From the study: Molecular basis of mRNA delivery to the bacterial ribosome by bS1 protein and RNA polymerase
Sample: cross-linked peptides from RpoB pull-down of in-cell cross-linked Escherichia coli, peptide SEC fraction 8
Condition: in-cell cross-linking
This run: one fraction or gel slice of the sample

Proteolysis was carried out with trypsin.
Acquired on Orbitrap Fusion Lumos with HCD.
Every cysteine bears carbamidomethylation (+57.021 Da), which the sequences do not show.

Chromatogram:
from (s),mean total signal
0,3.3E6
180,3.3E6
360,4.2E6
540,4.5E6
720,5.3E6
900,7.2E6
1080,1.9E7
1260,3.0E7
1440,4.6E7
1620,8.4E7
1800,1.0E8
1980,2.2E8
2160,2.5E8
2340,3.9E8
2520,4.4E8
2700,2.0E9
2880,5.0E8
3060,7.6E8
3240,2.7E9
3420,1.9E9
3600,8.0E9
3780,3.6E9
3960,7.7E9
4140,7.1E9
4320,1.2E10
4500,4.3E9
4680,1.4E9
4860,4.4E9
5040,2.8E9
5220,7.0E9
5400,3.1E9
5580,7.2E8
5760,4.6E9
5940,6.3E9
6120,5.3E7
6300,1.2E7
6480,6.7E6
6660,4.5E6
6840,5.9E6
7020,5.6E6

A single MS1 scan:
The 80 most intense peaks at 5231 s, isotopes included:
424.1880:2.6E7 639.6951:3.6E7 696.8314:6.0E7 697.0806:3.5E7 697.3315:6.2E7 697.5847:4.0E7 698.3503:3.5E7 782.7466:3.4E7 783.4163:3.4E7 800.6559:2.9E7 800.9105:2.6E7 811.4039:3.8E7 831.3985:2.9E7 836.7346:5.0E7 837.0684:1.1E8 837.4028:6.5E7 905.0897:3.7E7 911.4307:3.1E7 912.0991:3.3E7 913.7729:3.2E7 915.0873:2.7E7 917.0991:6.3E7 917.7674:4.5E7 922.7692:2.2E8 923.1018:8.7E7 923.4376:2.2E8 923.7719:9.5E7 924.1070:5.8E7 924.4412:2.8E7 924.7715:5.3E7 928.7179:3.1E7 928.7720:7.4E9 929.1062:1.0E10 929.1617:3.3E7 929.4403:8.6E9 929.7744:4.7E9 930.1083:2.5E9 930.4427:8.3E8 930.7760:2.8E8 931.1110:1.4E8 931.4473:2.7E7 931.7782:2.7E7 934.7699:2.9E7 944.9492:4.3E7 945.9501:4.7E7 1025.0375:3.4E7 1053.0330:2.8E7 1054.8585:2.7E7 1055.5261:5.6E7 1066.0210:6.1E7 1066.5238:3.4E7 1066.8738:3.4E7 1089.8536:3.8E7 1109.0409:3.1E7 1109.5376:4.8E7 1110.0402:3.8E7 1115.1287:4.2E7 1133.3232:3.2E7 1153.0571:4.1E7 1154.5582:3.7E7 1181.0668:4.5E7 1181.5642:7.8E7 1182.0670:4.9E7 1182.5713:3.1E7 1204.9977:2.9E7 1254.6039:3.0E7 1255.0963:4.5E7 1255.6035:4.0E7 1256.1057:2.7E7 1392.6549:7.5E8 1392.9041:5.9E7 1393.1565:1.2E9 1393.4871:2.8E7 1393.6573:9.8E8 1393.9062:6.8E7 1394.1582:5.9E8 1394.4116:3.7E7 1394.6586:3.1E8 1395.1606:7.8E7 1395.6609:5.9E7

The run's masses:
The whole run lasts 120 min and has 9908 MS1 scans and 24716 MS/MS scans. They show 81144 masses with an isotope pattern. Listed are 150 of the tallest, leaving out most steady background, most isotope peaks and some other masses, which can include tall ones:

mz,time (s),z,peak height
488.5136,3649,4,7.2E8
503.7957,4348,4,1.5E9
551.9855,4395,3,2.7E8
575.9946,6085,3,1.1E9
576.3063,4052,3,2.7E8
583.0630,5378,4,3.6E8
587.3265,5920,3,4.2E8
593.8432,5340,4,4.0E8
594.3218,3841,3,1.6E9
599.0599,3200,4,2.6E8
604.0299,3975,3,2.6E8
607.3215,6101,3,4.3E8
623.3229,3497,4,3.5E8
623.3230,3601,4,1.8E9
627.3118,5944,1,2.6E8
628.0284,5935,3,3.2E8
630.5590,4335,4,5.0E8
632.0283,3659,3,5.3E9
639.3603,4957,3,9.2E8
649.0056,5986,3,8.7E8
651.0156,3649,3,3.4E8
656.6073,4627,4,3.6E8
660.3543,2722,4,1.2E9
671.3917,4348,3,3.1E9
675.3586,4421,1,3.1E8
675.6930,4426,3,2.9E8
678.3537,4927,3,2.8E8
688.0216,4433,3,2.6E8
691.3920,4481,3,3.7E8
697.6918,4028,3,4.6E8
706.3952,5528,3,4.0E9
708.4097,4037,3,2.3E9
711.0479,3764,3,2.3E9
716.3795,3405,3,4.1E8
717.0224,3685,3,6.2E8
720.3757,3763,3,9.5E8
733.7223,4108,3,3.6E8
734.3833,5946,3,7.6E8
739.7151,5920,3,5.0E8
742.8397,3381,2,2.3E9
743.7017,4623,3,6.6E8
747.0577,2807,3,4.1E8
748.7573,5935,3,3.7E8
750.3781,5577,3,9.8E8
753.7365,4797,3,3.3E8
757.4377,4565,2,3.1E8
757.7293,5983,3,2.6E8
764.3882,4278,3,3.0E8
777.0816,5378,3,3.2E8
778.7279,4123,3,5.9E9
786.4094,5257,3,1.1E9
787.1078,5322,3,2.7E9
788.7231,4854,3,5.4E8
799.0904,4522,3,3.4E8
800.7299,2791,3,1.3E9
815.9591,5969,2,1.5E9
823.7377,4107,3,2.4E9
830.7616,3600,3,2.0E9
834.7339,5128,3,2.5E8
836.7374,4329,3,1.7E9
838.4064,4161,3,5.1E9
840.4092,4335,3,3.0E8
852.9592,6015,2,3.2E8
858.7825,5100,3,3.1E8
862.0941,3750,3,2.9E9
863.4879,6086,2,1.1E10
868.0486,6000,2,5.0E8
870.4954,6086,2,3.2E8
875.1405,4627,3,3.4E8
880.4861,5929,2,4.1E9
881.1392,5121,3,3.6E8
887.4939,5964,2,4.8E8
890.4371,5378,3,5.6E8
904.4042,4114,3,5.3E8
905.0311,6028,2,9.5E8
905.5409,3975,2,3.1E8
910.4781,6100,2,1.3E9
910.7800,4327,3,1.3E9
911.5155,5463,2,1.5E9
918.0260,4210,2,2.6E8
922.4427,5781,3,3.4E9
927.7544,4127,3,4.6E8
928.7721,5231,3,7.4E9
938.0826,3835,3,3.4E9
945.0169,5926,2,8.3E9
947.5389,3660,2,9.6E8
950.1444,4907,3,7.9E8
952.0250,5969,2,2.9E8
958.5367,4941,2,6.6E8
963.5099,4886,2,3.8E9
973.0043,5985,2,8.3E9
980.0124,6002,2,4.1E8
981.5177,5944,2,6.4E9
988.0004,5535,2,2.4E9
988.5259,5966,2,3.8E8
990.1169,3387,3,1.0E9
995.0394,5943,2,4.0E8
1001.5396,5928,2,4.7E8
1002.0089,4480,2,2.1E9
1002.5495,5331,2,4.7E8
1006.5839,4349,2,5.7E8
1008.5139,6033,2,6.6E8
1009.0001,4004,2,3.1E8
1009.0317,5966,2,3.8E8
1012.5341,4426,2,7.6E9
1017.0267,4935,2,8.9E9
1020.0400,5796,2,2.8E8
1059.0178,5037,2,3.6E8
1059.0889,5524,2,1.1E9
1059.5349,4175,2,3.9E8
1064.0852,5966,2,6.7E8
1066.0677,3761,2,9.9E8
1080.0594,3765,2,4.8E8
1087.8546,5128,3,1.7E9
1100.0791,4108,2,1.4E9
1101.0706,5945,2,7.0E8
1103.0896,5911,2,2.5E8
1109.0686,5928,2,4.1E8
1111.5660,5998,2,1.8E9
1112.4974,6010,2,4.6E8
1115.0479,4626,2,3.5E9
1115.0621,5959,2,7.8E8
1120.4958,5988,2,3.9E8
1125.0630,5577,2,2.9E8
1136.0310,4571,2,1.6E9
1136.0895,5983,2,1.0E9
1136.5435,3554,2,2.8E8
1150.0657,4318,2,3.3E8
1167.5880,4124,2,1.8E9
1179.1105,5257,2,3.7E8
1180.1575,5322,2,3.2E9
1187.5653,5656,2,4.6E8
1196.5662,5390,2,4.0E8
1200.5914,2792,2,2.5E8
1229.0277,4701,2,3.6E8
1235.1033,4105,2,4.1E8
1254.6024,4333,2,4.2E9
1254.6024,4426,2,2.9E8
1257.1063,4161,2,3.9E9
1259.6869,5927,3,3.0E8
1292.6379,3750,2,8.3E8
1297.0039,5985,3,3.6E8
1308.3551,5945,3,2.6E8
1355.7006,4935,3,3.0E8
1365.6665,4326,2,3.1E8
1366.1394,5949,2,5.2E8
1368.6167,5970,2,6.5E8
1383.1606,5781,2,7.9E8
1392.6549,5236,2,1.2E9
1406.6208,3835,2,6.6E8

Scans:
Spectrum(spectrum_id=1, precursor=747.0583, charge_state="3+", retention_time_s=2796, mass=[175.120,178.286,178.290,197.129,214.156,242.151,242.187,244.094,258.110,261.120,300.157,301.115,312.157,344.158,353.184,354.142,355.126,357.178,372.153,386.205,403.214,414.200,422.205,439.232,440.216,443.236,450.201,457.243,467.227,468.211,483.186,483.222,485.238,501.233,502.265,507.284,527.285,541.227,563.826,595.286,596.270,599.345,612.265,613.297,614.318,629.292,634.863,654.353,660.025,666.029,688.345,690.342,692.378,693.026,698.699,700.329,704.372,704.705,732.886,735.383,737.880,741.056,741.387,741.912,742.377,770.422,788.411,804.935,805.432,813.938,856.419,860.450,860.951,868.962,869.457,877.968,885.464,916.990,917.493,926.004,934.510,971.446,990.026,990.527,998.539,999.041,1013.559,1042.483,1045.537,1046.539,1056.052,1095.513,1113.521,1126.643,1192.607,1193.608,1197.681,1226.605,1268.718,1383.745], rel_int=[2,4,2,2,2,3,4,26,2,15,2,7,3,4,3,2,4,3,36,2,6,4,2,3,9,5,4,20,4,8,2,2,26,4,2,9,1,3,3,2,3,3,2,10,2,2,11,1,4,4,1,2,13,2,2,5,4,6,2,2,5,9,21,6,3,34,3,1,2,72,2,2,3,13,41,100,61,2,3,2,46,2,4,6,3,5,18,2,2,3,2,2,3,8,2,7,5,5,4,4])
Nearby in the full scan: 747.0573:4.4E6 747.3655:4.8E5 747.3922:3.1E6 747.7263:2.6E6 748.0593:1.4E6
Putative peptide: AGDQIQSGVDAAIKPGNTLPMR
Posterior probability: 0.99
Annotation:
175.12	y1
214.16	internal-QI-CO
242.15	internal-QI
242.19	internal-IK
244.09	b3
258.11	internal-DAA
301.12	internal-GDQ
344.16	a4
354.14	b4-H2O
355.13	b4-NH3
357.18	internal-DQI
372.15	b4
386.21	internal-IQSG
403.21	y3
414.20	internal-GDQI
443.24	y8++
457.24	a5
467.23	b5-H2O
468.21	b5-NH3
485.24	b5
507.28	y9++
563.83	y10++
595.29	b6-H2O
596.27	b6-NH3
599.35	y11++
613.30	b6
634.86	y12++
666.03	y19+++
692.38	y13++
700.33	b7
704.37	y20+++
704.71	y20+++ M+1
741.06	p-H2O+++
741.39	p-NH3+++
741.91	y14++
770.42	y15++
788.41	y7
804.94	y16-H2O++
805.43	y16-NH3++
813.94	y16++
856.42	b9
868.96	y17-H2O++
869.46	y17-NH3++
877.97	y17++
885.46	y8
926.00	y18-NH3++
934.51	y18++
971.45	b10
990.03	y19-NH3++
990.53	y19-NH3++ M+1
998.54	y19++
999.04	y19++ M+1
1013.56	y9
1042.48	b11
1056.05	y20++
1095.51	b12-H2O
1113.52	b12
1126.64	y10
1197.68	y11
1226.61	b13
1268.72	y12
1383.75	y13

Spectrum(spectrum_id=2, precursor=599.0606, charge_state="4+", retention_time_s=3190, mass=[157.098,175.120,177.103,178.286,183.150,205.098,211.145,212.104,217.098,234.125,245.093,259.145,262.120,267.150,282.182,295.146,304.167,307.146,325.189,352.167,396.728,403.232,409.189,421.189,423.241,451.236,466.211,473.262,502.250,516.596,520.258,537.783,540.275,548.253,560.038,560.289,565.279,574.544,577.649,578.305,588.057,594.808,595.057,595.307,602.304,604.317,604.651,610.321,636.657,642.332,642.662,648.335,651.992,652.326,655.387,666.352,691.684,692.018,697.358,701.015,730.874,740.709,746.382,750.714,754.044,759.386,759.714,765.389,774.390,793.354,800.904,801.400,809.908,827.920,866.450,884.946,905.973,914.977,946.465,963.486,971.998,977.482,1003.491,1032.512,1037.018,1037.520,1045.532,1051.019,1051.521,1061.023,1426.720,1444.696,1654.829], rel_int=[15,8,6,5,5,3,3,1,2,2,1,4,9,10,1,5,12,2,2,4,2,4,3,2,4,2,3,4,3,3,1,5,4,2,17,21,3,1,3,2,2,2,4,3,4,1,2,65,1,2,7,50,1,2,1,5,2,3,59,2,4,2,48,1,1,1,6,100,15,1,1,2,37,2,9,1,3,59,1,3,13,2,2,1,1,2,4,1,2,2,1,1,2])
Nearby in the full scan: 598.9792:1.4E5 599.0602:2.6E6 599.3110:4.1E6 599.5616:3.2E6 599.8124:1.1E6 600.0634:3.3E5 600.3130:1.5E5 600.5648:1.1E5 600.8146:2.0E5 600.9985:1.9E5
Putative peptide: VGFFNPIASEKEEGTRLDLDR
Posterior probability: 0.99
Annotation:
157.10	b2
175.12	y1
177.10	internal-GF-CO
183.15	internal-PI-CO
205.10	internal-GF
211.15	internal-PI
212.10	internal-NP
234.13	internal-FN-CO
262.12	internal-FN
267.15	internal-FF-CO
282.18	internal-PIA
295.15	internal-FF
304.17	b3
325.19	internal-NPI
352.17	internal-GFF
403.23	y3
409.19	internal-FFN
423.24	a4
451.24	b4
466.21	internal-GFFN
473.26	y8++
516.60	y13+++
537.78	y9++
540.28	y14+++
548.25	b5-NH3
560.04	y19++++
560.29	y19++++ M+1
565.28	b5
594.81	p-NH3++++
595.06	p-NH3++++ M+1
595.31	p-NH3++++ M+2
602.30	y10++
610.32	y16+++
648.34	y17+++
666.35	y11++
697.36	y18+++
730.87	y12++
746.38	y19+++
765.39	y20+++
774.39	y13++
800.90	y14-H2O++
801.40	y14-NH3++
809.91	y14++
866.45	y15++
905.97	y16-H2O++
914.98	y16++
963.49	y17-NH3++
972.00	y17++
1037.02	y18-NH3++
1037.52	y18-NH3++ M+1
1045.53	y18++

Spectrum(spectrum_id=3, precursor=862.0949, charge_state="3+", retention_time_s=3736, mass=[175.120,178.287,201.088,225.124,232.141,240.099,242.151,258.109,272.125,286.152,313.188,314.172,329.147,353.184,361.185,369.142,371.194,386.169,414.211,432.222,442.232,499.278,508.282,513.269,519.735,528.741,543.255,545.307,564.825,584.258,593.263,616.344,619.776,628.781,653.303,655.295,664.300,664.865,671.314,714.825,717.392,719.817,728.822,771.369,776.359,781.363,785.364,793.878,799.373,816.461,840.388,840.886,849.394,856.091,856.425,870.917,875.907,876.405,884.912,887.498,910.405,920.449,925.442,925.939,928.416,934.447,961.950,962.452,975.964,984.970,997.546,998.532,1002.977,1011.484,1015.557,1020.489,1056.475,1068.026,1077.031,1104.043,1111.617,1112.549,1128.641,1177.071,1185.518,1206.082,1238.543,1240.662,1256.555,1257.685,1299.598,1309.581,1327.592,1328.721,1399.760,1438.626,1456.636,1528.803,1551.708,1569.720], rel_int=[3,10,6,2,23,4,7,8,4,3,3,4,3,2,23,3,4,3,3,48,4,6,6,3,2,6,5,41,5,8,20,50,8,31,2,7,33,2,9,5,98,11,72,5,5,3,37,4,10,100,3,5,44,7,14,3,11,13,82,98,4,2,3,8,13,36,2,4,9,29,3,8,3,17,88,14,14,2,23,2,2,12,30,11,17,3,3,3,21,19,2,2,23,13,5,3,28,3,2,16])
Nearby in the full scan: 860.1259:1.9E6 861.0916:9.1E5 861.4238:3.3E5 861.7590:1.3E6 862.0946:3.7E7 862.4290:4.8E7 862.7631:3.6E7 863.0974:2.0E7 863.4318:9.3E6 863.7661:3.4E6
Putative peptide: ERQEQQEQEAAELQAVTAIAEGR
Posterior probability: 0.99
Annotation:
175.12	y1
201.09	internal-EA
232.14	y2
240.10	internal-QE-H2O
242.15	internal-LQ
258.11	internal-QE
272.13	internal-EAA
286.15	b2
313.19	internal-LQA
314.17	internal-AEL
329.15	internal-QEA
353.18	internal-ELQ-H2O
361.19	y3
371.19	internal-ELQ
386.17	internal-QEQ
414.21	b3
432.22	y4
442.23	internal-AELQ
499.28	y10-H2O++
508.28	y10++
519.74	b8-H2O++
528.74	b8++
543.26	b4
545.31	y5
564.83	y11++
584.26	b9-H2O++
593.26	b9++
616.34	y6
619.78	b10-H2O++
628.78	b10++
653.30	b5-H2O
655.30	b11-H2O++
664.30	b11++
664.87	y13++
671.31	b5
717.39	y7
719.82	b12-H2O++
728.82	b12++
776.36	b13-H2O++
781.36	b6-H2O
785.36	b13++
799.37	b6
816.46	y8
840.39	b14-H2O++
840.89	b14-NH3++
849.39	b14++
856.09	p-H2O+++
856.43	p-NH3+++
875.91	b15-H2O++
876.41	b15-NH3++
884.91	b15++
887.50	y9
910.41	b7-H2O
925.44	b16-H2O++
925.94	b16-NH3++
928.42	b7
934.45	b16++
975.96	b17-H2O++
984.97	b17++
997.55	y10-H2O
998.53	y10-NH3
1011.48	b18-H2O++
1015.56	y10
1020.49	b18++
1056.48	b8
1068.03	b19-H2O++
1077.03	b19++
1104.04	b20-NH3++
1111.62	y11-NH3
1112.55	b20++
1128.64	y11
1177.07	b21++
1185.52	b9
1238.54	b10-H2O
1240.66	y12-NH3
1256.56	b10
1257.69	y12
1299.60	a11
1309.58	b11-H2O
1327.59	b11
1328.72	y13
1399.76	y14
1438.63	b12-H2O
1456.64	b12
1528.80	y15
1551.71	b13-H2O
1569.72	b13

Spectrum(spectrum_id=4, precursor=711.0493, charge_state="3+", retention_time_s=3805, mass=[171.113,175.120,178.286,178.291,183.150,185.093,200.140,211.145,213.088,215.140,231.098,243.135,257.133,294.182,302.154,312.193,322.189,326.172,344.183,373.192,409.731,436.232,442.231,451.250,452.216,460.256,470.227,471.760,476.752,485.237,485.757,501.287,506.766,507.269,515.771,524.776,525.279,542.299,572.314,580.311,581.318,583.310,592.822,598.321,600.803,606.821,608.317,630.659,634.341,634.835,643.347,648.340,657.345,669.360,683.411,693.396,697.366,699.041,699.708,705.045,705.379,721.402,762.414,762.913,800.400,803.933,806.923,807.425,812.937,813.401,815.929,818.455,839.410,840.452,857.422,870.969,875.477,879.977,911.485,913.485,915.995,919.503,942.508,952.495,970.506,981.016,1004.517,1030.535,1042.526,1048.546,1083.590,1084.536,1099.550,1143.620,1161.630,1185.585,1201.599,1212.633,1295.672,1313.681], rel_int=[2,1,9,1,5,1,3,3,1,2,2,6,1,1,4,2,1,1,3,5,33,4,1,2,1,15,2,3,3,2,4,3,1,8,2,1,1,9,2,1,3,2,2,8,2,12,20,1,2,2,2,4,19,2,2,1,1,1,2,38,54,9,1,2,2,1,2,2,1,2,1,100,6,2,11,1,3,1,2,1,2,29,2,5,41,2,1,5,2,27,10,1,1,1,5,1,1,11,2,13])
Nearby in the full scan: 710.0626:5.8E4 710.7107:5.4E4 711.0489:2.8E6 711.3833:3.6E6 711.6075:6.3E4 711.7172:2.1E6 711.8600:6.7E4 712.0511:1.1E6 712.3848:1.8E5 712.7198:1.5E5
Putative peptide: GLMAKPDGSIIETPITANFR
Posterior probability: 0.99
Annotation:
171.11	b2
175.12	y1
183.15	internal-PI-CO
185.09	internal-PD-CO
200.14	internal-AK
211.15	internal-PI
213.09	internal-PD
215.14	internal-IT
231.10	internal-ET
243.14	internal-IE
294.18	internal-TPI-H2O
302.15	b3
312.19	internal-TPI
322.19	y2
326.17	internal-IET-H2O
344.18	internal-IET
373.19	b4
409.73	y7++
436.23	y3
451.25	y8-H2O++
460.26	y8++
470.23	internal-PDGSI
476.75	b10-H2O++
485.76	b10++
501.29	b5
507.27	y4
515.77	y9-H2O++
524.78	y9++
525.28	y9++ M+1
542.30	b11++
572.31	y10-H2O++
581.32	y10++
583.31	internal-PDGSII
606.82	b12++
608.32	y5
648.34	b13-H2O++
657.35	b13++
705.05	p-H2O+++
705.38	p-NH3+++
721.40	y6
762.41	b15++
762.91	b15++ M+1
803.93	b16-H2O++
806.92	y15-H2O++
807.43	y15-H2O++ M+1
812.94	b16++
815.93	y15++
818.46	y7
839.41	b9-H2O
857.42	b9
870.97	y16-H2O++
879.98	y16++
919.50	y8
942.51	a10
952.50	b10-H2O
970.51	b10
981.02	y18++
1030.54	y9-H2O
1048.55	y9
1083.59	b11
1143.62	y10-H2O
1161.63	y10
1212.63	b12
1295.67	b13-H2O
1313.68	b13

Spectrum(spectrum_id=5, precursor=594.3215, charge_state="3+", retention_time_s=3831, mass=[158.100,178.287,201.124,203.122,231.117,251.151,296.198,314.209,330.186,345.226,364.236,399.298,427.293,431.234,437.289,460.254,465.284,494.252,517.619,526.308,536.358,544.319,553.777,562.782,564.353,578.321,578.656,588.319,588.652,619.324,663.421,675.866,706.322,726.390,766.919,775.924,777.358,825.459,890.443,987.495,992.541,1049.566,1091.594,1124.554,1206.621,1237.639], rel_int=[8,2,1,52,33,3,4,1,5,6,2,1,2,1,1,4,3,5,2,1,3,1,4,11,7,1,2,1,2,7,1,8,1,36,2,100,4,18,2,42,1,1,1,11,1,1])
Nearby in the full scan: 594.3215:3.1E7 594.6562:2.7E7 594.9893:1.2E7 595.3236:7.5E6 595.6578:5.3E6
Putative peptide: MVVTLIHPIAMDDGLR
Posterior probability: 0.99
Annotation:
201.12	internal-VT
203.12	a2
231.12	b2
251.15	internal-IH
296.20	internal-VTL-H2O
314.21	internal-VTL
330.19	b3
345.23	y3
364.24	internal-LIH
427.29	internal-VTLI
431.23	b4
460.25	y4
465.28	internal-TLIH
494.25	y9++
517.62	y14+++
526.31	b5-H2O
544.32	b5
553.78	y10-H2O++
562.78	y10++
588.32	p-H2O+++
588.65	p-NH3+++
619.32	y11++
675.87	y12++
706.32	y6
726.39	y13++
766.92	y14-H2O++
775.92	y14++
777.36	y7
825.46	y15++
890.44	y8
987.50	y9
1124.55	y10
1237.64	y11

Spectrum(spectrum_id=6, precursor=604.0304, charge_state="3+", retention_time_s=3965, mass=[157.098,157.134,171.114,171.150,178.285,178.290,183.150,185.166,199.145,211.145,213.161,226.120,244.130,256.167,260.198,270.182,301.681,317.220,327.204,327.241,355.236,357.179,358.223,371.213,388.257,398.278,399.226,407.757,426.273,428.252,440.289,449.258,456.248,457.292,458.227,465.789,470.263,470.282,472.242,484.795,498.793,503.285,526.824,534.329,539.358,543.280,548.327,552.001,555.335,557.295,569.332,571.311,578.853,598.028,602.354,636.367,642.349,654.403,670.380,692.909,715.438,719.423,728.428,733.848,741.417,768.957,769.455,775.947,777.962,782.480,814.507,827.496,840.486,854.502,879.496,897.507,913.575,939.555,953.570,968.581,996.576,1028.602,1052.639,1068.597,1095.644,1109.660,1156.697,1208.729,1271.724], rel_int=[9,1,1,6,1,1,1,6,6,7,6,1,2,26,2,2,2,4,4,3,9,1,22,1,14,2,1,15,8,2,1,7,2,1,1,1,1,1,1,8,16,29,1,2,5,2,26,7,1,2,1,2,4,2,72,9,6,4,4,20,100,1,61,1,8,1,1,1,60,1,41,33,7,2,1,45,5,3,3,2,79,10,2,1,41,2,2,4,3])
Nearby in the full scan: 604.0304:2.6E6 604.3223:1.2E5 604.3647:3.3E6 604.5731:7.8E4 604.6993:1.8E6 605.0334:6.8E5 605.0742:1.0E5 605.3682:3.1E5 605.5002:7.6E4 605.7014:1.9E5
Putative peptide: GVVVAIDKDVVLVDAGLK
Posterior probability: 0.99
Annotation:
157.10	b2
171.11	internal-VA
171.15	internal-VV-CO
185.17	internal-VL-CO
199.15	internal-VV
213.16	internal-VL
244.13	internal-DK
256.17	b3
260.20	y2
270.18	internal-VVA
301.68	y6++
317.22	y3
327.24	a4
355.24	b4
357.18	internal-DAGL
358.22	y7++
388.26	y4
398.28	a5
399.23	internal-VAID
407.76	y8++
426.27	b5
428.25	internal-AIDK
449.26	b9++
457.29	y9++
458.23	internal-DKDV
472.24	internal-IDKD
498.79	b10++
503.29	y5
539.36	b6
548.33	b11++
552.00	y16+++
578.85	y11++
598.03	p-H2O+++
602.35	y6
636.37	y12++
654.40	b13++
692.91	y13++
715.44	y7
719.42	y14-H2O++
728.43	y14++
768.96	y15-H2O++
769.46	y15-NH3++
775.95	b16++
777.96	y15++
782.48	b8
814.51	y8
827.50	y16++
879.50	b9-H2O
897.51	b9
913.58	y9
968.58	a10
996.58	b10
1028.60	y10
1095.64	b11
1156.70	y11
1208.73	b12
1271.72	y12

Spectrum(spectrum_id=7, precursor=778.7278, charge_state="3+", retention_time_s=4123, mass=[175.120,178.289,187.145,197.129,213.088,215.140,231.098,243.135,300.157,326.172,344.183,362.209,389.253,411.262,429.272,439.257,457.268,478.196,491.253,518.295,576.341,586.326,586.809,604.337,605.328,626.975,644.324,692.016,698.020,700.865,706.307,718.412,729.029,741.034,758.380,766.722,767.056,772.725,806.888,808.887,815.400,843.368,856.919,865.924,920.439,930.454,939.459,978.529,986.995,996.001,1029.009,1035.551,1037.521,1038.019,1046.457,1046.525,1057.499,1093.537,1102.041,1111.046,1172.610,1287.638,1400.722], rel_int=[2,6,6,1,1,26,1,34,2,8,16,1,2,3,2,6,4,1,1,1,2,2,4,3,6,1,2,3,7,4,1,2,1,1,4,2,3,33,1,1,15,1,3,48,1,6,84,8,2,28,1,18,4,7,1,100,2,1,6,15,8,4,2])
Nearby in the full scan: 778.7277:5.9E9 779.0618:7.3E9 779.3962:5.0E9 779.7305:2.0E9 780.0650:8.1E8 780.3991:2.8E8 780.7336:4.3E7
Putative peptide: IETLFTNDLDHGPYISETLR
Posterior probability: 0.99
Annotation:
175.12	y1
213.09	internal-ET-H2O
215.14	a2
231.10	internal-ET
243.14	b2
326.17	b3-H2O
344.18	b3
362.21	internal-TLF
389.25	y3
429.27	a4
439.26	b4-H2O
457.27	b4
478.20	internal-FTND
491.25	internal-ETLF
518.30	y4
576.34	a5
586.33	b5-H2O
586.81	y10++
604.34	b5
605.33	y5
644.32	y11++
698.02	y18+++
700.87	y12++
718.41	y6
741.03	y19+++
758.38	y13++
772.73	p-H2O+++
806.89	y14-NH3++
808.89	b14++
815.40	y14++
856.92	b15-NH3++
865.92	y15++
930.45	y16-H2O++
939.46	y16++
978.53	y8
987.00	y17-H2O++
996.00	y17++
1035.55	y9
1037.52	y18-H2O++
1038.02	y18-NH3++
1046.53	y18++
1102.04	y19-H2O++
1111.05	y19++
1172.61	y10
1287.64	y11
1400.72	y12

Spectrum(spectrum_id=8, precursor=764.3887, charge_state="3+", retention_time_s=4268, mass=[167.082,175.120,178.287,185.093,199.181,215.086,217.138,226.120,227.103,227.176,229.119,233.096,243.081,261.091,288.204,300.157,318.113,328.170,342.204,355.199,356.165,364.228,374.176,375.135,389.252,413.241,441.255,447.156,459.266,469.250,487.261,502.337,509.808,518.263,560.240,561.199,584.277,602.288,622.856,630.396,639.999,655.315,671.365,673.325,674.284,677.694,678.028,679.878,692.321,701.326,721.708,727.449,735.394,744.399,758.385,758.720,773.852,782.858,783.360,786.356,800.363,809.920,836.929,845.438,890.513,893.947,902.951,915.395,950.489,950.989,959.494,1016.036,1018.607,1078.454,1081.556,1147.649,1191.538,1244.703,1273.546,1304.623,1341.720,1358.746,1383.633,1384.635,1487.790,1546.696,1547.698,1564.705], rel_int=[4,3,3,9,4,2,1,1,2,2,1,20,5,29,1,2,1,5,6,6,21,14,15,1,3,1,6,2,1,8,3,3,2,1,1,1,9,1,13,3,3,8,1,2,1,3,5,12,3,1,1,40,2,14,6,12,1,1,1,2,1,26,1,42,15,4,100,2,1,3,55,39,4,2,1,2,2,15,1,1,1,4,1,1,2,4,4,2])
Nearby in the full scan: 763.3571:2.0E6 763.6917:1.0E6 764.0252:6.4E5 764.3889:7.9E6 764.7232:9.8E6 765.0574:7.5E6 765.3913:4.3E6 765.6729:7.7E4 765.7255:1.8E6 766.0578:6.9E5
Putative peptide: EMLLDAMENPEKYPQLTIR
Posterior probability: 0.99
Annotation:
175.12	y1
199.18	internal-LL-CO
226.12	internal-PQ
227.10	internal-PE
227.18	internal-LL
229.12	internal-LD
233.10	a2
243.08	b2-H2O
261.09	b2
288.20	y2
300.16	internal-LDA
318.11	internal-DAM
342.20	internal-LLD
355.20	internal-PEK
356.17	b3-H2O
364.23	y6++
374.18	b3
375.14	internal-MEN
389.25	y3
413.24	internal-LLDA
447.16	internal-DAME
459.27	a4
469.25	b4-H2O
487.26	b4
502.34	y4
509.81	y8++
518.26	internal-PEKY
584.28	b5-H2O
602.29	b5
622.86	y10++
630.40	y5
640.00	y16+++
655.32	b6-H2O
671.37	y11-NH3++
673.33	b6
677.69	y17+++
678.03	y17+++ M+1
679.88	y11++
692.32	b12-H2O++
701.33	b12++
727.45	y6
735.39	y12-H2O++
744.40	y12++
758.39	p-H2O+++
758.72	p-NH3+++
773.85	b13-H2O++
782.86	b13++
783.36	b13++ M+1
786.36	b7-H2O
809.92	y13++
836.93	y14-NH3++
845.44	y14++
890.51	y7
893.95	y15-H2O++
902.95	y15++
915.40	b8-H2O
950.49	y16-H2O++
950.99	y16-NH3++
959.49	y16++
1016.04	y17++
1018.61	y8
1081.56	y18++
1147.65	y9
1244.70	y10
1273.55	b11
1341.72	y11-NH3
1358.75	y11
1383.63	b12-H2O
1384.64	b12-H2O M+1
1487.79	y12
1546.70	b13-H2O
1547.70	b13-H2O M+1
1564.71	b13

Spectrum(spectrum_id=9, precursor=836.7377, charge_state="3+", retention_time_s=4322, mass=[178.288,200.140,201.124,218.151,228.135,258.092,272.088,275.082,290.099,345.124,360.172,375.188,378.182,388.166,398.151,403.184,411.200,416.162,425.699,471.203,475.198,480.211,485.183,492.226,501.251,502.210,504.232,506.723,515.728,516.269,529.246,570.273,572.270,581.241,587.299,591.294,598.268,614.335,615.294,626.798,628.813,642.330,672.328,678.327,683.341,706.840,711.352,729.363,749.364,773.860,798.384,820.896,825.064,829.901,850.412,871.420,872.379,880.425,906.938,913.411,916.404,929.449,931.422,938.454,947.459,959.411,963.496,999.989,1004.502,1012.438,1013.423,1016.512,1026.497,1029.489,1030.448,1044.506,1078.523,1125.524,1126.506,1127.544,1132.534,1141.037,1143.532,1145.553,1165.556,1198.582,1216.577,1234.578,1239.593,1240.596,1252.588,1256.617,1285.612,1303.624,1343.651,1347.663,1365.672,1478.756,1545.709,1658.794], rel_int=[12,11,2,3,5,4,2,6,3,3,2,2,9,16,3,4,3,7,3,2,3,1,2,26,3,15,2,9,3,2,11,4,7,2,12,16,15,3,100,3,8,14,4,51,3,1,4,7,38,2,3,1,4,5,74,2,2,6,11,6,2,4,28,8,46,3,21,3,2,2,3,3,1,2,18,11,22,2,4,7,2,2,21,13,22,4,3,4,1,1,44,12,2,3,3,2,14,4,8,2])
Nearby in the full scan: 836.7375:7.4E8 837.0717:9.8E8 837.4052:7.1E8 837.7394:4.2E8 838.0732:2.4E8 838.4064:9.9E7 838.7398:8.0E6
Putative peptide: NLCNIPCSALLSSDITASVNCAK
Posterior probability: 0.99
Annotation:
200.14	a2
201.12	y2-NH3
218.15	y2
228.14	b2
258.09	internal-PC
272.09	internal-SSD-H2O
275.08	internal-CN
290.10	internal-SSD
345.12	internal-PCS
360.17	a3
375.19	y7++
378.18	y3
388.17	b3
403.18	internal-LSSD
416.16	internal-PCSA
475.20	y4-NH3
485.18	b4-NH3
492.23	y4
501.25	internal-LCNI
502.21	b4
529.25	internal-PCSAL
587.30	a5
591.29	y5
598.27	b5-NH3
615.29	b5
626.80	y12++
642.33	internal-PCSALL
678.33	y6
683.34	y13++
749.36	y7
850.41	y8
872.38	b7
931.42	a8
938.45	y18-H2O++
947.46	y18++
959.41	b8
963.50	y9
1012.44	b9-H2O
1013.42	b9-NH3
1030.45	b9
1078.52	y10
1125.52	b10-H2O
1126.51	b10-NH3
1132.53	y21-NH3++
1141.04	y21++
1143.53	b10
1165.56	y11
1234.58	y12-H2O
1239.59	b11-NH3
1240.60	b11-NH3 M+1
1252.59	y12
1256.62	b11
1343.65	b12
1347.66	y13-H2O
1365.67	y13
1478.76	y14
1545.71	b14
1658.79	b15

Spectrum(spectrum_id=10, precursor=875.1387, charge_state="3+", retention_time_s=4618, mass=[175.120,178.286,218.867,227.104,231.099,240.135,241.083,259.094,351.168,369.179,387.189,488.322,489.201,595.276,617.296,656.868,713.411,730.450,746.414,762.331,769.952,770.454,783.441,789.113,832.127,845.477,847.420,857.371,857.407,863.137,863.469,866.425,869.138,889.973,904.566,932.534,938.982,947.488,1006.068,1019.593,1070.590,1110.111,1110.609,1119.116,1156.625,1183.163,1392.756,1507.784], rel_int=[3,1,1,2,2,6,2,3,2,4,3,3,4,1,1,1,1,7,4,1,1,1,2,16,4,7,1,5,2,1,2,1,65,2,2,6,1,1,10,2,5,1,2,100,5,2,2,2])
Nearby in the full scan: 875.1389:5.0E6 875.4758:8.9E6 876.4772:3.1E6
Putative peptide: EEKPEFDPILLRPVDDLELTVR
Posterior probability: 0.99
Annotation:
175.12	y1
227.10	internal-PE
231.10	a2
241.08	b2-H2O
259.09	b2
369.18	b3-H2O
387.19	b3
488.32	y4
489.20	internal-PEFD
595.28	b5-H2O
656.87	y11++
713.41	y12++
730.45	y6
746.41	y19+++
769.95	y13++
770.45	y13++ M+1
789.11	y20+++
832.13	y21+++
845.48	y7
857.37	b7-H2O
869.14	p-H2O+++
889.97	b15++
932.53	y16++
938.98	b16-NH3++
947.49	b16++
1006.07	y17++
1070.59	y18++
1110.11	y19-H2O++
1110.61	y19-NH3++
1119.12	y19++
1156.63	y10
1183.16	y20++

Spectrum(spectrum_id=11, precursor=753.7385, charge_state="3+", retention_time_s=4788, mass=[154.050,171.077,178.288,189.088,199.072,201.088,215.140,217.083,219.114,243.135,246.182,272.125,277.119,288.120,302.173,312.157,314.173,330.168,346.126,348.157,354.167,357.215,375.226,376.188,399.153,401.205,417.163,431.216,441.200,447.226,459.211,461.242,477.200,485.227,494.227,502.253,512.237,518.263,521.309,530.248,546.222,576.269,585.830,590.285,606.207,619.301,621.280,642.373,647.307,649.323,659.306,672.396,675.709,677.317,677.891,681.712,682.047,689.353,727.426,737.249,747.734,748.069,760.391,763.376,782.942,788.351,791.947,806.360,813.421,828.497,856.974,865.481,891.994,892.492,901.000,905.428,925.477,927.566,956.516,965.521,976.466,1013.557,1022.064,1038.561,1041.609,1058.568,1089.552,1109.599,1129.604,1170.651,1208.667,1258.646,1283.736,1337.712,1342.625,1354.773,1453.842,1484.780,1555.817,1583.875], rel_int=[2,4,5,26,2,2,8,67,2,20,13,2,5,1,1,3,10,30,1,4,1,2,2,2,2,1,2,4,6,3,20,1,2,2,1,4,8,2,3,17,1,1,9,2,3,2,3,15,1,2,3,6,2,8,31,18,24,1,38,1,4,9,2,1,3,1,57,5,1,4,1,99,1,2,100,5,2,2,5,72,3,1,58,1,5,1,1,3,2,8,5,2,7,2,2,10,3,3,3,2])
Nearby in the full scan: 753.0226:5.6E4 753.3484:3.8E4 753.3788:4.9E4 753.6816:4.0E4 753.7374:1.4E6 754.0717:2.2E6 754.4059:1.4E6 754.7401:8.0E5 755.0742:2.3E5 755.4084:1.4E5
Putative peptide: SELEAFEVALENVRPTVEVK
Posterior probability: 0.99
Annotation:
189.09	a2
199.07	b2-H2O
201.09	internal-EA
215.14	internal-EL-CO
217.08	b2
219.11	internal-AF
243.14	internal-EL
246.18	y2
277.12	internal-FE
302.17	a3
312.16	b3-H2O
314.17	internal-LEA
330.17	b3
348.16	internal-EAF
357.22	y3-H2O
375.23	y3
376.19	internal-FEV
431.22	a4
441.20	b4-H2O
447.23	internal-AFEV
459.21	b4
461.24	internal-LEAF
477.20	internal-EAFE
502.25	a5
512.24	b5-H2O
521.31	y9++
530.25	b5
585.83	y10++
642.37	y11++
649.32	a6
659.31	b6-H2O
672.40	y6
677.32	b6
677.89	y12++
681.71	y18+++
682.05	y18+++ M+1
727.43	y13++
747.73	p-H2O+++
748.07	p-NH3+++
782.94	y14-H2O++
788.35	b7-H2O
791.95	y14++
806.36	b7
828.50	y7
856.97	y15-NH3++
865.48	y15++
891.99	y16-H2O++
892.49	y16-NH3++
901.00	y16++
905.43	b8
927.57	y8
956.52	y17-H2O++
965.52	y17++
976.47	b9
1013.56	y18-NH3++
1022.06	y18++
1041.61	y9
1089.55	b10
1170.65	y10
1283.74	y11
1354.77	y12
1453.84	y13

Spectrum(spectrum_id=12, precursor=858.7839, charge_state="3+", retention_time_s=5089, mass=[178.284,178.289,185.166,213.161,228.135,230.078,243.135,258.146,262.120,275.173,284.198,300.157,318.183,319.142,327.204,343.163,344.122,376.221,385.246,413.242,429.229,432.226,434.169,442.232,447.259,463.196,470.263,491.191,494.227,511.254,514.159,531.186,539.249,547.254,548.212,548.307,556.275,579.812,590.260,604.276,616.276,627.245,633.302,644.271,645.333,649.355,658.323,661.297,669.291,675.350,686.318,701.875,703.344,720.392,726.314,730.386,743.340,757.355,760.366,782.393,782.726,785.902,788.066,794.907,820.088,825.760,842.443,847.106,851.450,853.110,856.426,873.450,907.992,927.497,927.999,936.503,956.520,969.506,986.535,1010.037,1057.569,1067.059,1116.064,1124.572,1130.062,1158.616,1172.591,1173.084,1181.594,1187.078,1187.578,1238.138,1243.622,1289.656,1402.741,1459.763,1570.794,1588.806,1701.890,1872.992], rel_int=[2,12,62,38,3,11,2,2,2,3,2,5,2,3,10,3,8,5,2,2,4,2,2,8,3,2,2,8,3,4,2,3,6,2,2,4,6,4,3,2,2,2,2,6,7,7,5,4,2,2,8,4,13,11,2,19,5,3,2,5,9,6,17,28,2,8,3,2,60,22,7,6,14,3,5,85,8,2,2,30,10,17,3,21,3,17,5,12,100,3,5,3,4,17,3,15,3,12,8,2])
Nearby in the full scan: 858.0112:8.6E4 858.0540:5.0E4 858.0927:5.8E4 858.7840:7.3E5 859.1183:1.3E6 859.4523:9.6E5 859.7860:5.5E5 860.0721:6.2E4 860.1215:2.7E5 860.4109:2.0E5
Putative peptide: VINDNFGIIEGLMTTVHATTATQK
Posterior probability: 0.99
Annotation:
185.17	a2
213.16	b2
228.14	internal-IN
230.08	internal-ND
243.14	internal-IE
258.15	y2-NH3
262.12	internal-NF
275.17	y2
284.20	internal-GII
300.16	internal-IEG
318.18	internal-FGI
319.14	internal-NFG
327.20	b3
343.16	internal-IND
344.12	internal-NDN
376.22	y3
413.24	internal-GIIE
429.23	y8++
432.23	internal-NFGI
434.17	internal-DNFG
442.23	b4
447.26	y4
491.19	internal-NDNF
539.25	b5-NH3
548.31	y5
556.28	b5
579.81	y11++
645.33	y12++
649.36	y6
675.35	a6
686.32	b6-NH3
701.88	y13++
703.34	b6
720.39	y7
730.39	y14++
743.34	b7-NH3
760.37	b7
785.90	y15-H2O++
788.07	y22+++
794.91	y15++
825.76	y23+++
842.44	y16-H2O++
851.45	y16++
853.11	p-NH3+++
856.43	b8-NH3
873.45	b8
907.99	y17++
927.50	y18-H2O++
928.00	y18-H2O++ M+1
936.50	y18++
956.52	y9
969.51	b9-NH3
986.54	b9
1010.04	y19++
1057.57	y10
1067.06	y20++
1116.06	y21-NH3++
1124.57	y21++
1158.62	y11
1172.59	b11
1173.08	y22-NH3++
1181.59	y22++
1238.14	y23++
1289.66	y12
1402.74	y13
1459.76	y14
1570.79	y15-H2O
1588.81	y15
1701.89	y16

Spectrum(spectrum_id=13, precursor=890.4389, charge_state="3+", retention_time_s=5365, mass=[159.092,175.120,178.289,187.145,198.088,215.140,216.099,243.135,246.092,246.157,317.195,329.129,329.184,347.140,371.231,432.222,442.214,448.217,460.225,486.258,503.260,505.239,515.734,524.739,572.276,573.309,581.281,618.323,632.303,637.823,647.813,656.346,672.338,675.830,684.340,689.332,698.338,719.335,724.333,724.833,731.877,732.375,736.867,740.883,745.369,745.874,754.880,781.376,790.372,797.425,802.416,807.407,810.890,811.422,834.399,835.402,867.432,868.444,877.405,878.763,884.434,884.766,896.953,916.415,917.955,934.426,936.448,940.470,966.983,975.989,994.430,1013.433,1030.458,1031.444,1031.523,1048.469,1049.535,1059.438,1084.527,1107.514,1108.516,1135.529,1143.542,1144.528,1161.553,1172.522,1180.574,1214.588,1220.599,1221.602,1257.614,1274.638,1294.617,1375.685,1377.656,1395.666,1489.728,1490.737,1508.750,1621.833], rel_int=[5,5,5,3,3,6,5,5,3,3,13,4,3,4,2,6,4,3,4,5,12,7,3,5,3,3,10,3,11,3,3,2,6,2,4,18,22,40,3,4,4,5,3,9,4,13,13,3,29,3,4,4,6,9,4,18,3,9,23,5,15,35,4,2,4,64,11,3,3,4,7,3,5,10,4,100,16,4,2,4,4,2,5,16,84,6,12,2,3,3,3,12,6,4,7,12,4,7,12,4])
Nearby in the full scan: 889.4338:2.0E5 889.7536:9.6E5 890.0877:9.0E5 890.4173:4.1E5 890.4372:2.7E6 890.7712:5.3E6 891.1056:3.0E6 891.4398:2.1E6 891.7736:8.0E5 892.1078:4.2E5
Putative peptide: IEKDWYTLMNTIINGSASEADAAR
Posterior probability: 0.99
Annotation:
159.09	immonium W
175.12	y1
198.09	internal-NT-H2O
215.14	a2
216.10	internal-NT
243.14	b2
246.09	internal-MN
246.16	y2
317.20	y3
329.13	internal-MNT-H2O
329.18	internal-NTI
347.14	internal-MNT
371.23	b3
432.22	y4
460.23	internal-TLMN
486.26	b4
503.26	y5
515.73	y11-H2O++
524.74	y11++
572.28	y12-H2O++
581.28	y12++
632.30	y6
637.82	y13++
647.81	b10++
672.34	b5
689.33	b11-H2O++
698.34	b11++
719.34	y7
745.37	y15++
745.87	b12-H2O++
754.88	b12++
790.37	y8
802.42	b13-H2O++
807.41	a6
810.89	y16++
811.42	b13++
835.40	b6
867.43	y17++
868.44	b14++
877.41	y9
884.43	p-H2O+++
884.77	p-NH3+++
896.95	b15++
916.42	y10-H2O
917.96	y18++
934.43	y10
936.45	b7
940.47	b16++
966.98	b17-H2O++
975.99	b17++
1030.46	y11-H2O
1031.44	y11-NH3
1031.52	b8-H2O
1048.47	y11
1049.54	b8
1143.54	y12-H2O
1144.53	y12-NH3
1161.55	y12
1180.57	b9
1257.61	y13-NH3
1274.64	y13
1294.62	b10
1375.69	y14
1377.66	b11-H2O
1395.67	b11
1489.73	y15
1490.74	b12-H2O
1508.75	b12
1621.83	b13
Another precursor seems to contribute: AAAWFAEEDTGAQVLLCSEIGSEGR (3+), giving y4 448.22, y5 505.24, y6 618.32, y8 834.40, y9 994.43, y10 1107.51, y11 1220.60

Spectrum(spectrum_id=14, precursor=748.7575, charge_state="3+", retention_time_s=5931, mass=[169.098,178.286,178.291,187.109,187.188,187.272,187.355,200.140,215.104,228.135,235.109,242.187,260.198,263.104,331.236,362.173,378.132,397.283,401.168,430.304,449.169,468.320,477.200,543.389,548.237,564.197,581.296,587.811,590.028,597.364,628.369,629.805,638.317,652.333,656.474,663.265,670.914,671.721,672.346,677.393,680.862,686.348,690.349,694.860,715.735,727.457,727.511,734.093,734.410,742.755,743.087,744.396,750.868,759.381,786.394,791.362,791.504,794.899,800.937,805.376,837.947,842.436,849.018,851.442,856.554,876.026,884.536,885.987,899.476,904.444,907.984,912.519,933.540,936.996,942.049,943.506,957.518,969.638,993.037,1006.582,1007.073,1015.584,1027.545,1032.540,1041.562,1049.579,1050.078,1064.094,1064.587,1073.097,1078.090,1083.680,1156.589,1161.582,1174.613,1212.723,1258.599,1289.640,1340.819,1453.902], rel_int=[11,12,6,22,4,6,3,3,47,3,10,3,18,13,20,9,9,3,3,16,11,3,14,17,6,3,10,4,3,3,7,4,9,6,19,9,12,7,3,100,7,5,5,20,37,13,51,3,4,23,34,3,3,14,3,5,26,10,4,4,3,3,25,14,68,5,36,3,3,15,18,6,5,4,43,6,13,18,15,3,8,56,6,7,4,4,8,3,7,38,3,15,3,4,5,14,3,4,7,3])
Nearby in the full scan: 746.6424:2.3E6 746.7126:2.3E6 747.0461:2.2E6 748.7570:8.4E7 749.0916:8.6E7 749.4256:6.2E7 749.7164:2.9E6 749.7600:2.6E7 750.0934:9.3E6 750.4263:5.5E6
Putative peptide: VDFDADKLKENLEALLVALK
Posterior probability: 0.99
Annotation:
187.11	a2
200.14	internal-NL-CO
215.10	b2
228.14	internal-NL
235.11	internal-DF-CO
242.19	y2-H2O
260.20	y2
263.10	internal-DF
331.24	y3
362.17	b3
378.13	internal-DFD
397.28	internal-ALLV
430.30	y4
449.17	internal-DFDA
477.20	b4
543.39	y5
548.24	b5
581.30	b10++
628.37	y17+++
629.81	b11-NH3++
638.32	b11++
656.47	y6
663.27	b6
670.91	y12++
677.39	y18+++
686.35	b12-NH3++
694.86	b12++
715.74	y19+++
727.46	y13++
727.51	y7
742.76	p-H2O+++
743.09	p-NH3+++
750.87	b13-NH3++
759.38	b13++
786.39	b14-NH3++
791.36	b7
791.50	y14++
794.90	b14++
842.44	b15-H2O++
849.02	y15++
851.44	b15++
856.55	y8
876.03	y16-NH3++
884.54	y16++
899.48	b16-NH3++
904.44	b8
907.98	b16++
933.54	y17-NH3++
942.05	y17++
957.52	b17++
969.64	y9
993.04	b18++
1006.58	y18-H2O++
1007.07	y18-NH3++
1015.58	y18++
1032.54	b9
1049.58	b19++
1050.08	b19++ M+1
1064.09	y19-H2O++
1064.59	y19-NH3++
1073.10	y19++
1083.68	y10
1161.58	b10
1212.72	y11
1258.60	b11-NH3
1340.82	y12
1453.90	y13

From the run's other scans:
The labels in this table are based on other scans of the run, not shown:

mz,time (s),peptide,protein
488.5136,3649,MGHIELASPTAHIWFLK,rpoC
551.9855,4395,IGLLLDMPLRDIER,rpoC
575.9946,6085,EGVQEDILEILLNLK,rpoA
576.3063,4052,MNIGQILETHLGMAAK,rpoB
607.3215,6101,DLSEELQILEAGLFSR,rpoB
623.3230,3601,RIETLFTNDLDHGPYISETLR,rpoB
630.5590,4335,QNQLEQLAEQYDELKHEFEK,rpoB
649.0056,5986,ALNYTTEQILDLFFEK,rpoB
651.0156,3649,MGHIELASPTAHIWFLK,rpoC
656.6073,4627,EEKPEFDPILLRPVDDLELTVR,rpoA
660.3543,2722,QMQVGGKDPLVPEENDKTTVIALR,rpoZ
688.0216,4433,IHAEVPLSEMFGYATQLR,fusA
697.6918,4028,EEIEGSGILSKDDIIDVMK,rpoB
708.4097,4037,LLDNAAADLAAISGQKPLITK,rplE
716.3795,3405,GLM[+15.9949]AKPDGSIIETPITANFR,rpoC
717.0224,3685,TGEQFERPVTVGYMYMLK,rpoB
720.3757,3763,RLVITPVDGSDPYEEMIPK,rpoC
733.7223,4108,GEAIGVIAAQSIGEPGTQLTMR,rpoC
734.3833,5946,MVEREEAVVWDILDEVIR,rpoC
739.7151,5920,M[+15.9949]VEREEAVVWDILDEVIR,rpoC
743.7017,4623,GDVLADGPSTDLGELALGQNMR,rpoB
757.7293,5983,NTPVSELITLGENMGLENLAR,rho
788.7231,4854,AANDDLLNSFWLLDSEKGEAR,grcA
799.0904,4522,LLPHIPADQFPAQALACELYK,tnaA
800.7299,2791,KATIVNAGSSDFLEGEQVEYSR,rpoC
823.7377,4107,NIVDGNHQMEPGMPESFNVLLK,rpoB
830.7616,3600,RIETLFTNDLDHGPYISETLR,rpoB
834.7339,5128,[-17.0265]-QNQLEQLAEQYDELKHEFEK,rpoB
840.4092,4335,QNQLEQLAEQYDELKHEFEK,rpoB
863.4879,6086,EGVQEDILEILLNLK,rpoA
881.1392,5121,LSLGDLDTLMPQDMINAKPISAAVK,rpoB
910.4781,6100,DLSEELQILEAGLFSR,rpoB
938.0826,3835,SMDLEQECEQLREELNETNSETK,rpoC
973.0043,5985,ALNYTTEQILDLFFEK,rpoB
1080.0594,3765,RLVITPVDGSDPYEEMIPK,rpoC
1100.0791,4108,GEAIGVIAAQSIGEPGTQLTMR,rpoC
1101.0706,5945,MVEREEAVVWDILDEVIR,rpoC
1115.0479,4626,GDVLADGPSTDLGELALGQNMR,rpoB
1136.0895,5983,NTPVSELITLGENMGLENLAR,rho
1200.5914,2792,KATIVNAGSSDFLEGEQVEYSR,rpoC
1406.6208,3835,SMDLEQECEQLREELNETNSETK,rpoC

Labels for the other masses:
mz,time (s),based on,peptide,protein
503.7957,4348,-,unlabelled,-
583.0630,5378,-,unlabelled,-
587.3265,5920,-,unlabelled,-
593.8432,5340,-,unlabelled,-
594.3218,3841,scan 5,MVVTLIHPIAMDDGLR,tufA
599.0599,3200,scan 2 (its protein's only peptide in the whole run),VGFFNPIASEKEEGTRLDLDR,rpsP (rests on one peptide)
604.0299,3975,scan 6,GVVVAIDKDVVLVDAGLK,rpsA
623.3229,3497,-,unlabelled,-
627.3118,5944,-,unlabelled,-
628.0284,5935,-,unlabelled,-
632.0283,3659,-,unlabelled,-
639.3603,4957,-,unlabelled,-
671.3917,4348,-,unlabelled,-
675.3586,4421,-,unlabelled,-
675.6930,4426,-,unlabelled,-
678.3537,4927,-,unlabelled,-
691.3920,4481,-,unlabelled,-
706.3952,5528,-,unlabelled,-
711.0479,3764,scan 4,GLMAKPDGSIIETPITANFR,rpoC
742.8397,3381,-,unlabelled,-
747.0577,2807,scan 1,AGDQIQSGVDAAIKPGNTLPMR,rplB
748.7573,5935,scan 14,VDFDADKLKENLEALLVALK,rplA
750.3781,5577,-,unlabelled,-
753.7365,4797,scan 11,SELEAFEVALENVRPTVEVK,rpsG
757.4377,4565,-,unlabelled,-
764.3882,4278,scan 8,EMLLDAMENPEKYPQLTIR,pflB
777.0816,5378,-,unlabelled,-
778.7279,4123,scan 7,IETLFTNDLDHGPYISETLR,rpoB
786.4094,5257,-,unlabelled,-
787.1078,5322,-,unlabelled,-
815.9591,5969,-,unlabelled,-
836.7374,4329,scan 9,NLCNIPCSALLSSDITASVNCAK,"LYZ of Gallus gallus, a contaminant"
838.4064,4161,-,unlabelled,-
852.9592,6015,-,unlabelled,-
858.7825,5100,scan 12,VINDNFGIIEGLMTTVHATTATQK,gapA
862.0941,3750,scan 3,ERQEQQEQEAAELQAVTAIAEGR,rpoZ
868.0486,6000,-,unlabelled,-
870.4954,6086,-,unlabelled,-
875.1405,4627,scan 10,EEKPEFDPILLRPVDDLELTVR,rpoA
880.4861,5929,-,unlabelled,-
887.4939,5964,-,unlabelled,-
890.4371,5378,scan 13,IEKDWYTLMNTIINGSASEADAAR,sspA
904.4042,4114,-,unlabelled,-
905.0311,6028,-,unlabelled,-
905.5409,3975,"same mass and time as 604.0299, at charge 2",GVVVAIDKDVVLVDAGLK,rpsA
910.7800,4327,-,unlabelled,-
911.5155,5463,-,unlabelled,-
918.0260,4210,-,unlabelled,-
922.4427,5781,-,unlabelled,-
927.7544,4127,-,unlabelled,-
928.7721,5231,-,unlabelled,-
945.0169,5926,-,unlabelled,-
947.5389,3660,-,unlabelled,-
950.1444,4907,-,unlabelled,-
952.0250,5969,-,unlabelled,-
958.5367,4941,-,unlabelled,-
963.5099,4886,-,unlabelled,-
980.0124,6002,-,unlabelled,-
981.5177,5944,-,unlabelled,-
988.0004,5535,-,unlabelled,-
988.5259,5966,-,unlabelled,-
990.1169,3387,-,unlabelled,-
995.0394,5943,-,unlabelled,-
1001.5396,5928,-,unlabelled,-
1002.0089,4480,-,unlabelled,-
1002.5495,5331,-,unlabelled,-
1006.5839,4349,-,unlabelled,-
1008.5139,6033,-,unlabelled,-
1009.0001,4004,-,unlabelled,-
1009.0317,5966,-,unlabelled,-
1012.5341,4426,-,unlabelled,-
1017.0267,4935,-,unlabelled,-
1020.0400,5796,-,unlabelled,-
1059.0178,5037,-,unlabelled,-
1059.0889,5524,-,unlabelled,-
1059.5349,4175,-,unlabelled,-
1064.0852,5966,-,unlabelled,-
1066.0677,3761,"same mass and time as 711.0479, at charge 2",GLMAKPDGSIIETPITANFR,rpoC
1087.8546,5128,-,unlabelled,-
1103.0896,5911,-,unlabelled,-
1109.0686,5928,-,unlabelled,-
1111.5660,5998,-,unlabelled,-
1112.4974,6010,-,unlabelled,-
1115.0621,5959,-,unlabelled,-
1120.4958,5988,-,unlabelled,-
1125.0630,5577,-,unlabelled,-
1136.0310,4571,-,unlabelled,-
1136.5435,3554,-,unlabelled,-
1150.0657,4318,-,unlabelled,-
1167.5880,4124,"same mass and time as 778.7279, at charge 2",IETLFTNDLDHGPYISETLR,rpoB
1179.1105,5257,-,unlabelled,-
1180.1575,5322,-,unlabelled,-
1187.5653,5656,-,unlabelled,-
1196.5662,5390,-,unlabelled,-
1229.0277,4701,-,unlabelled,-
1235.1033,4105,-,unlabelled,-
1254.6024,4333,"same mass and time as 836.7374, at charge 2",NLCNIPCSALLSSDITASVNCAK,"LYZ of Gallus gallus, a contaminant"
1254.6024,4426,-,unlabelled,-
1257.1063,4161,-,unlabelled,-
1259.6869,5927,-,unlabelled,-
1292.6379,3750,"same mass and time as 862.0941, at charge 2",ERQEQQEQEAAELQAVTAIAEGR,rpoZ
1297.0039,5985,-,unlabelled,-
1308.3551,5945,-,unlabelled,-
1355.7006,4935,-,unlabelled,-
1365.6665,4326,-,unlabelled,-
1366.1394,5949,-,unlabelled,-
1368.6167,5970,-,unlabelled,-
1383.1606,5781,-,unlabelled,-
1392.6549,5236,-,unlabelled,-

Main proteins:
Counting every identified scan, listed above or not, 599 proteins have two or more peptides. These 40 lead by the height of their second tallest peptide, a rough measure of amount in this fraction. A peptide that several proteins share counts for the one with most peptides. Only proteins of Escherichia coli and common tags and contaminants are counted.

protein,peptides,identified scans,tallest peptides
"DNA-directed RNA polymerase subunit beta' (rpoC, P0A8T8)",65,637,3.4E9 2.5E9 2.3E9
"DNA-directed RNA polymerase subunit beta (rpoB, P0A8V4)",72,548,5.9E9 2.4E9 2.0E9
"DNA-directed RNA polymerase subunit omega (rpoZ, P0A802)",9,125,2.9E9 1.2E9 1.9E8
"DNA-directed RNA polymerase subunit alpha (rpoA, P0A7Z6)",25,275,1.1E9 5.4E8 4.1E8
"Small ribosomal subunit protein uS3 (rpsC, P0A7V5)",8,37,2.4E8 2.4E8 3.1E7
"Small ribosomal subunit protein uS7 (rpsG, P66607)",4,18,3.3E8 1.5E8 5.6E7
"RNA polymerase sigma factor RpoD (rpoD, P00579)",11,62,1.4E8 1.4E8 3.1E7
"Tryptophanase (tnaA, Q8XB34)",14,54,3.4E8 1.4E8 6.8E7
"Elongation factor Tu (tufA, P0A6N3)",12,110,1.6E9 1.3E8 1.3E8
"Formate acetyltransferase 1 (pflB, P09373)",20,80,3.0E8 1.3E8 1.0E8
"Stringent starvation protein A (sspA, P0ACA5)",12,69,5.6E8 1.3E8 3.2E7
"Large ribosomal subunit protein uL22 (rplV, P61177)",6,34,1.9E8 1.1E8 2.4E7
"Uridine phosphorylase (udp, P12758)",5,34,1.9E8 1.1E8 1.0E7
"Large ribosomal subunit protein uL13 (rplM, P0AA12)",4,27,2.2E8 1.1E8 1.0E7
"Small ribosomal subunit protein bS1 (rpsA, P0AG69)",17,78,2.6E8 1.0E8 9.8E7
"RNA polymerase-associated protein RapA (rapA, P60241)",23,103,1.2E8 9.2E7 5.0E7
"Chaperone protein DnaK (dnaK, P0A6Z0)",21,82,1.3E8 8.8E7 8.6E7
"Glyceraldehyde-3-phosphate dehydrogenase A (gapA, P0A9B4)",11,51,3.1E8 8.3E7 7.2E7
"6-phosphogluconate dehydrogenase, decarboxylating (gnd, P00350)",8,20,1.1E8 6.3E7 3.5E7
"Transcription termination/antitermination protein NusA (nusA, P0AFF8)",22,88,1.4E8 6.2E7 5.5E7
"Chaperonin GroEL (groEL, P0A6F7)",12,38,6.4E7 6.0E7 2.3E7
"ATP-dependent Clp protease proteolytic subunit (clpP, P0A6G9)",6,27,9.7E7 6.0E7 1.7E7
"Enolase (eno, P0A6Q1)",15,47,8.9E7 5.7E7 3.6E7
"Glutathione S-transferase class-mu 26 kDa isozyme (P08515, Schistosoma japonicum)",12,105,9.2E7 5.5E7 3.5E7
"RNA polymerase sigma factor RpoS (rpoS, P13445)",11,29,6.7E7 5.4E7 3.5E7
"3-mercaptopyruvate sulfurtransferase (sseA, P58388)",5,16,8.2E7 5.2E7 3.5E6
"Adenylosuccinate synthetase (purA, P0A7D6)",6,7,6.5E7 5.2E7 4.7E6
"Bifunctional aldehyde-alcohol dehydrogenase AdhE (adhE, P0A9Q8)",17,55,9.3E7 4.9E7 3.3E7
"Glycine--tRNA ligase beta subunit (glyS, P67031)",8,24,7.7E7 4.9E7 3.4E7
"PTS system glucose-specific EIIA component (crr, P69783)",2,5,9.0E7 4.8E7
"Galactokinase (galK, P0A6T4)",3,9,7.3E7 4.3E7 2.4E6
"Serine hydroxymethyltransferase (glyA, Q8XA55)",8,23,9.0E7 4.1E7 2.0E7
"Transcription termination factor Rho (rho, P0AG32)",9,30,2.6E8 3.8E7 1.1E7
"Translation initiation factor IF-2 (infB, P0A706)",24,69,8.0E7 3.7E7 2.9E7
"Dihydrolipoyllysine-residue acetyltransferase component of pyruvate dehydrogenase complex (aceF, P06959)",12,21,7.2E7 3.5E7 1.0E7
"Phosphoglycerate kinase (pgk, Q8XD03)",11,22,4.9E7 3.3E7 1.5E7
"Glutamine synthetase (glnA, P0A9C7)",6,21,3.3E7 3.2E7 8.7E6
"Glutamate decarboxylase alpha (gadA, P58228) (or a close relative)",10,45,1.1E8 3.1E7 1.1E7
"Pyruvate dehydrogenase E1 component (aceE, P0AFG9)",14,66,7.0E7 3.0E7 2.6E7
"Acetate kinase (ackA, P0A6A5)",10,15,6.8E7 3.0E7 2.1E7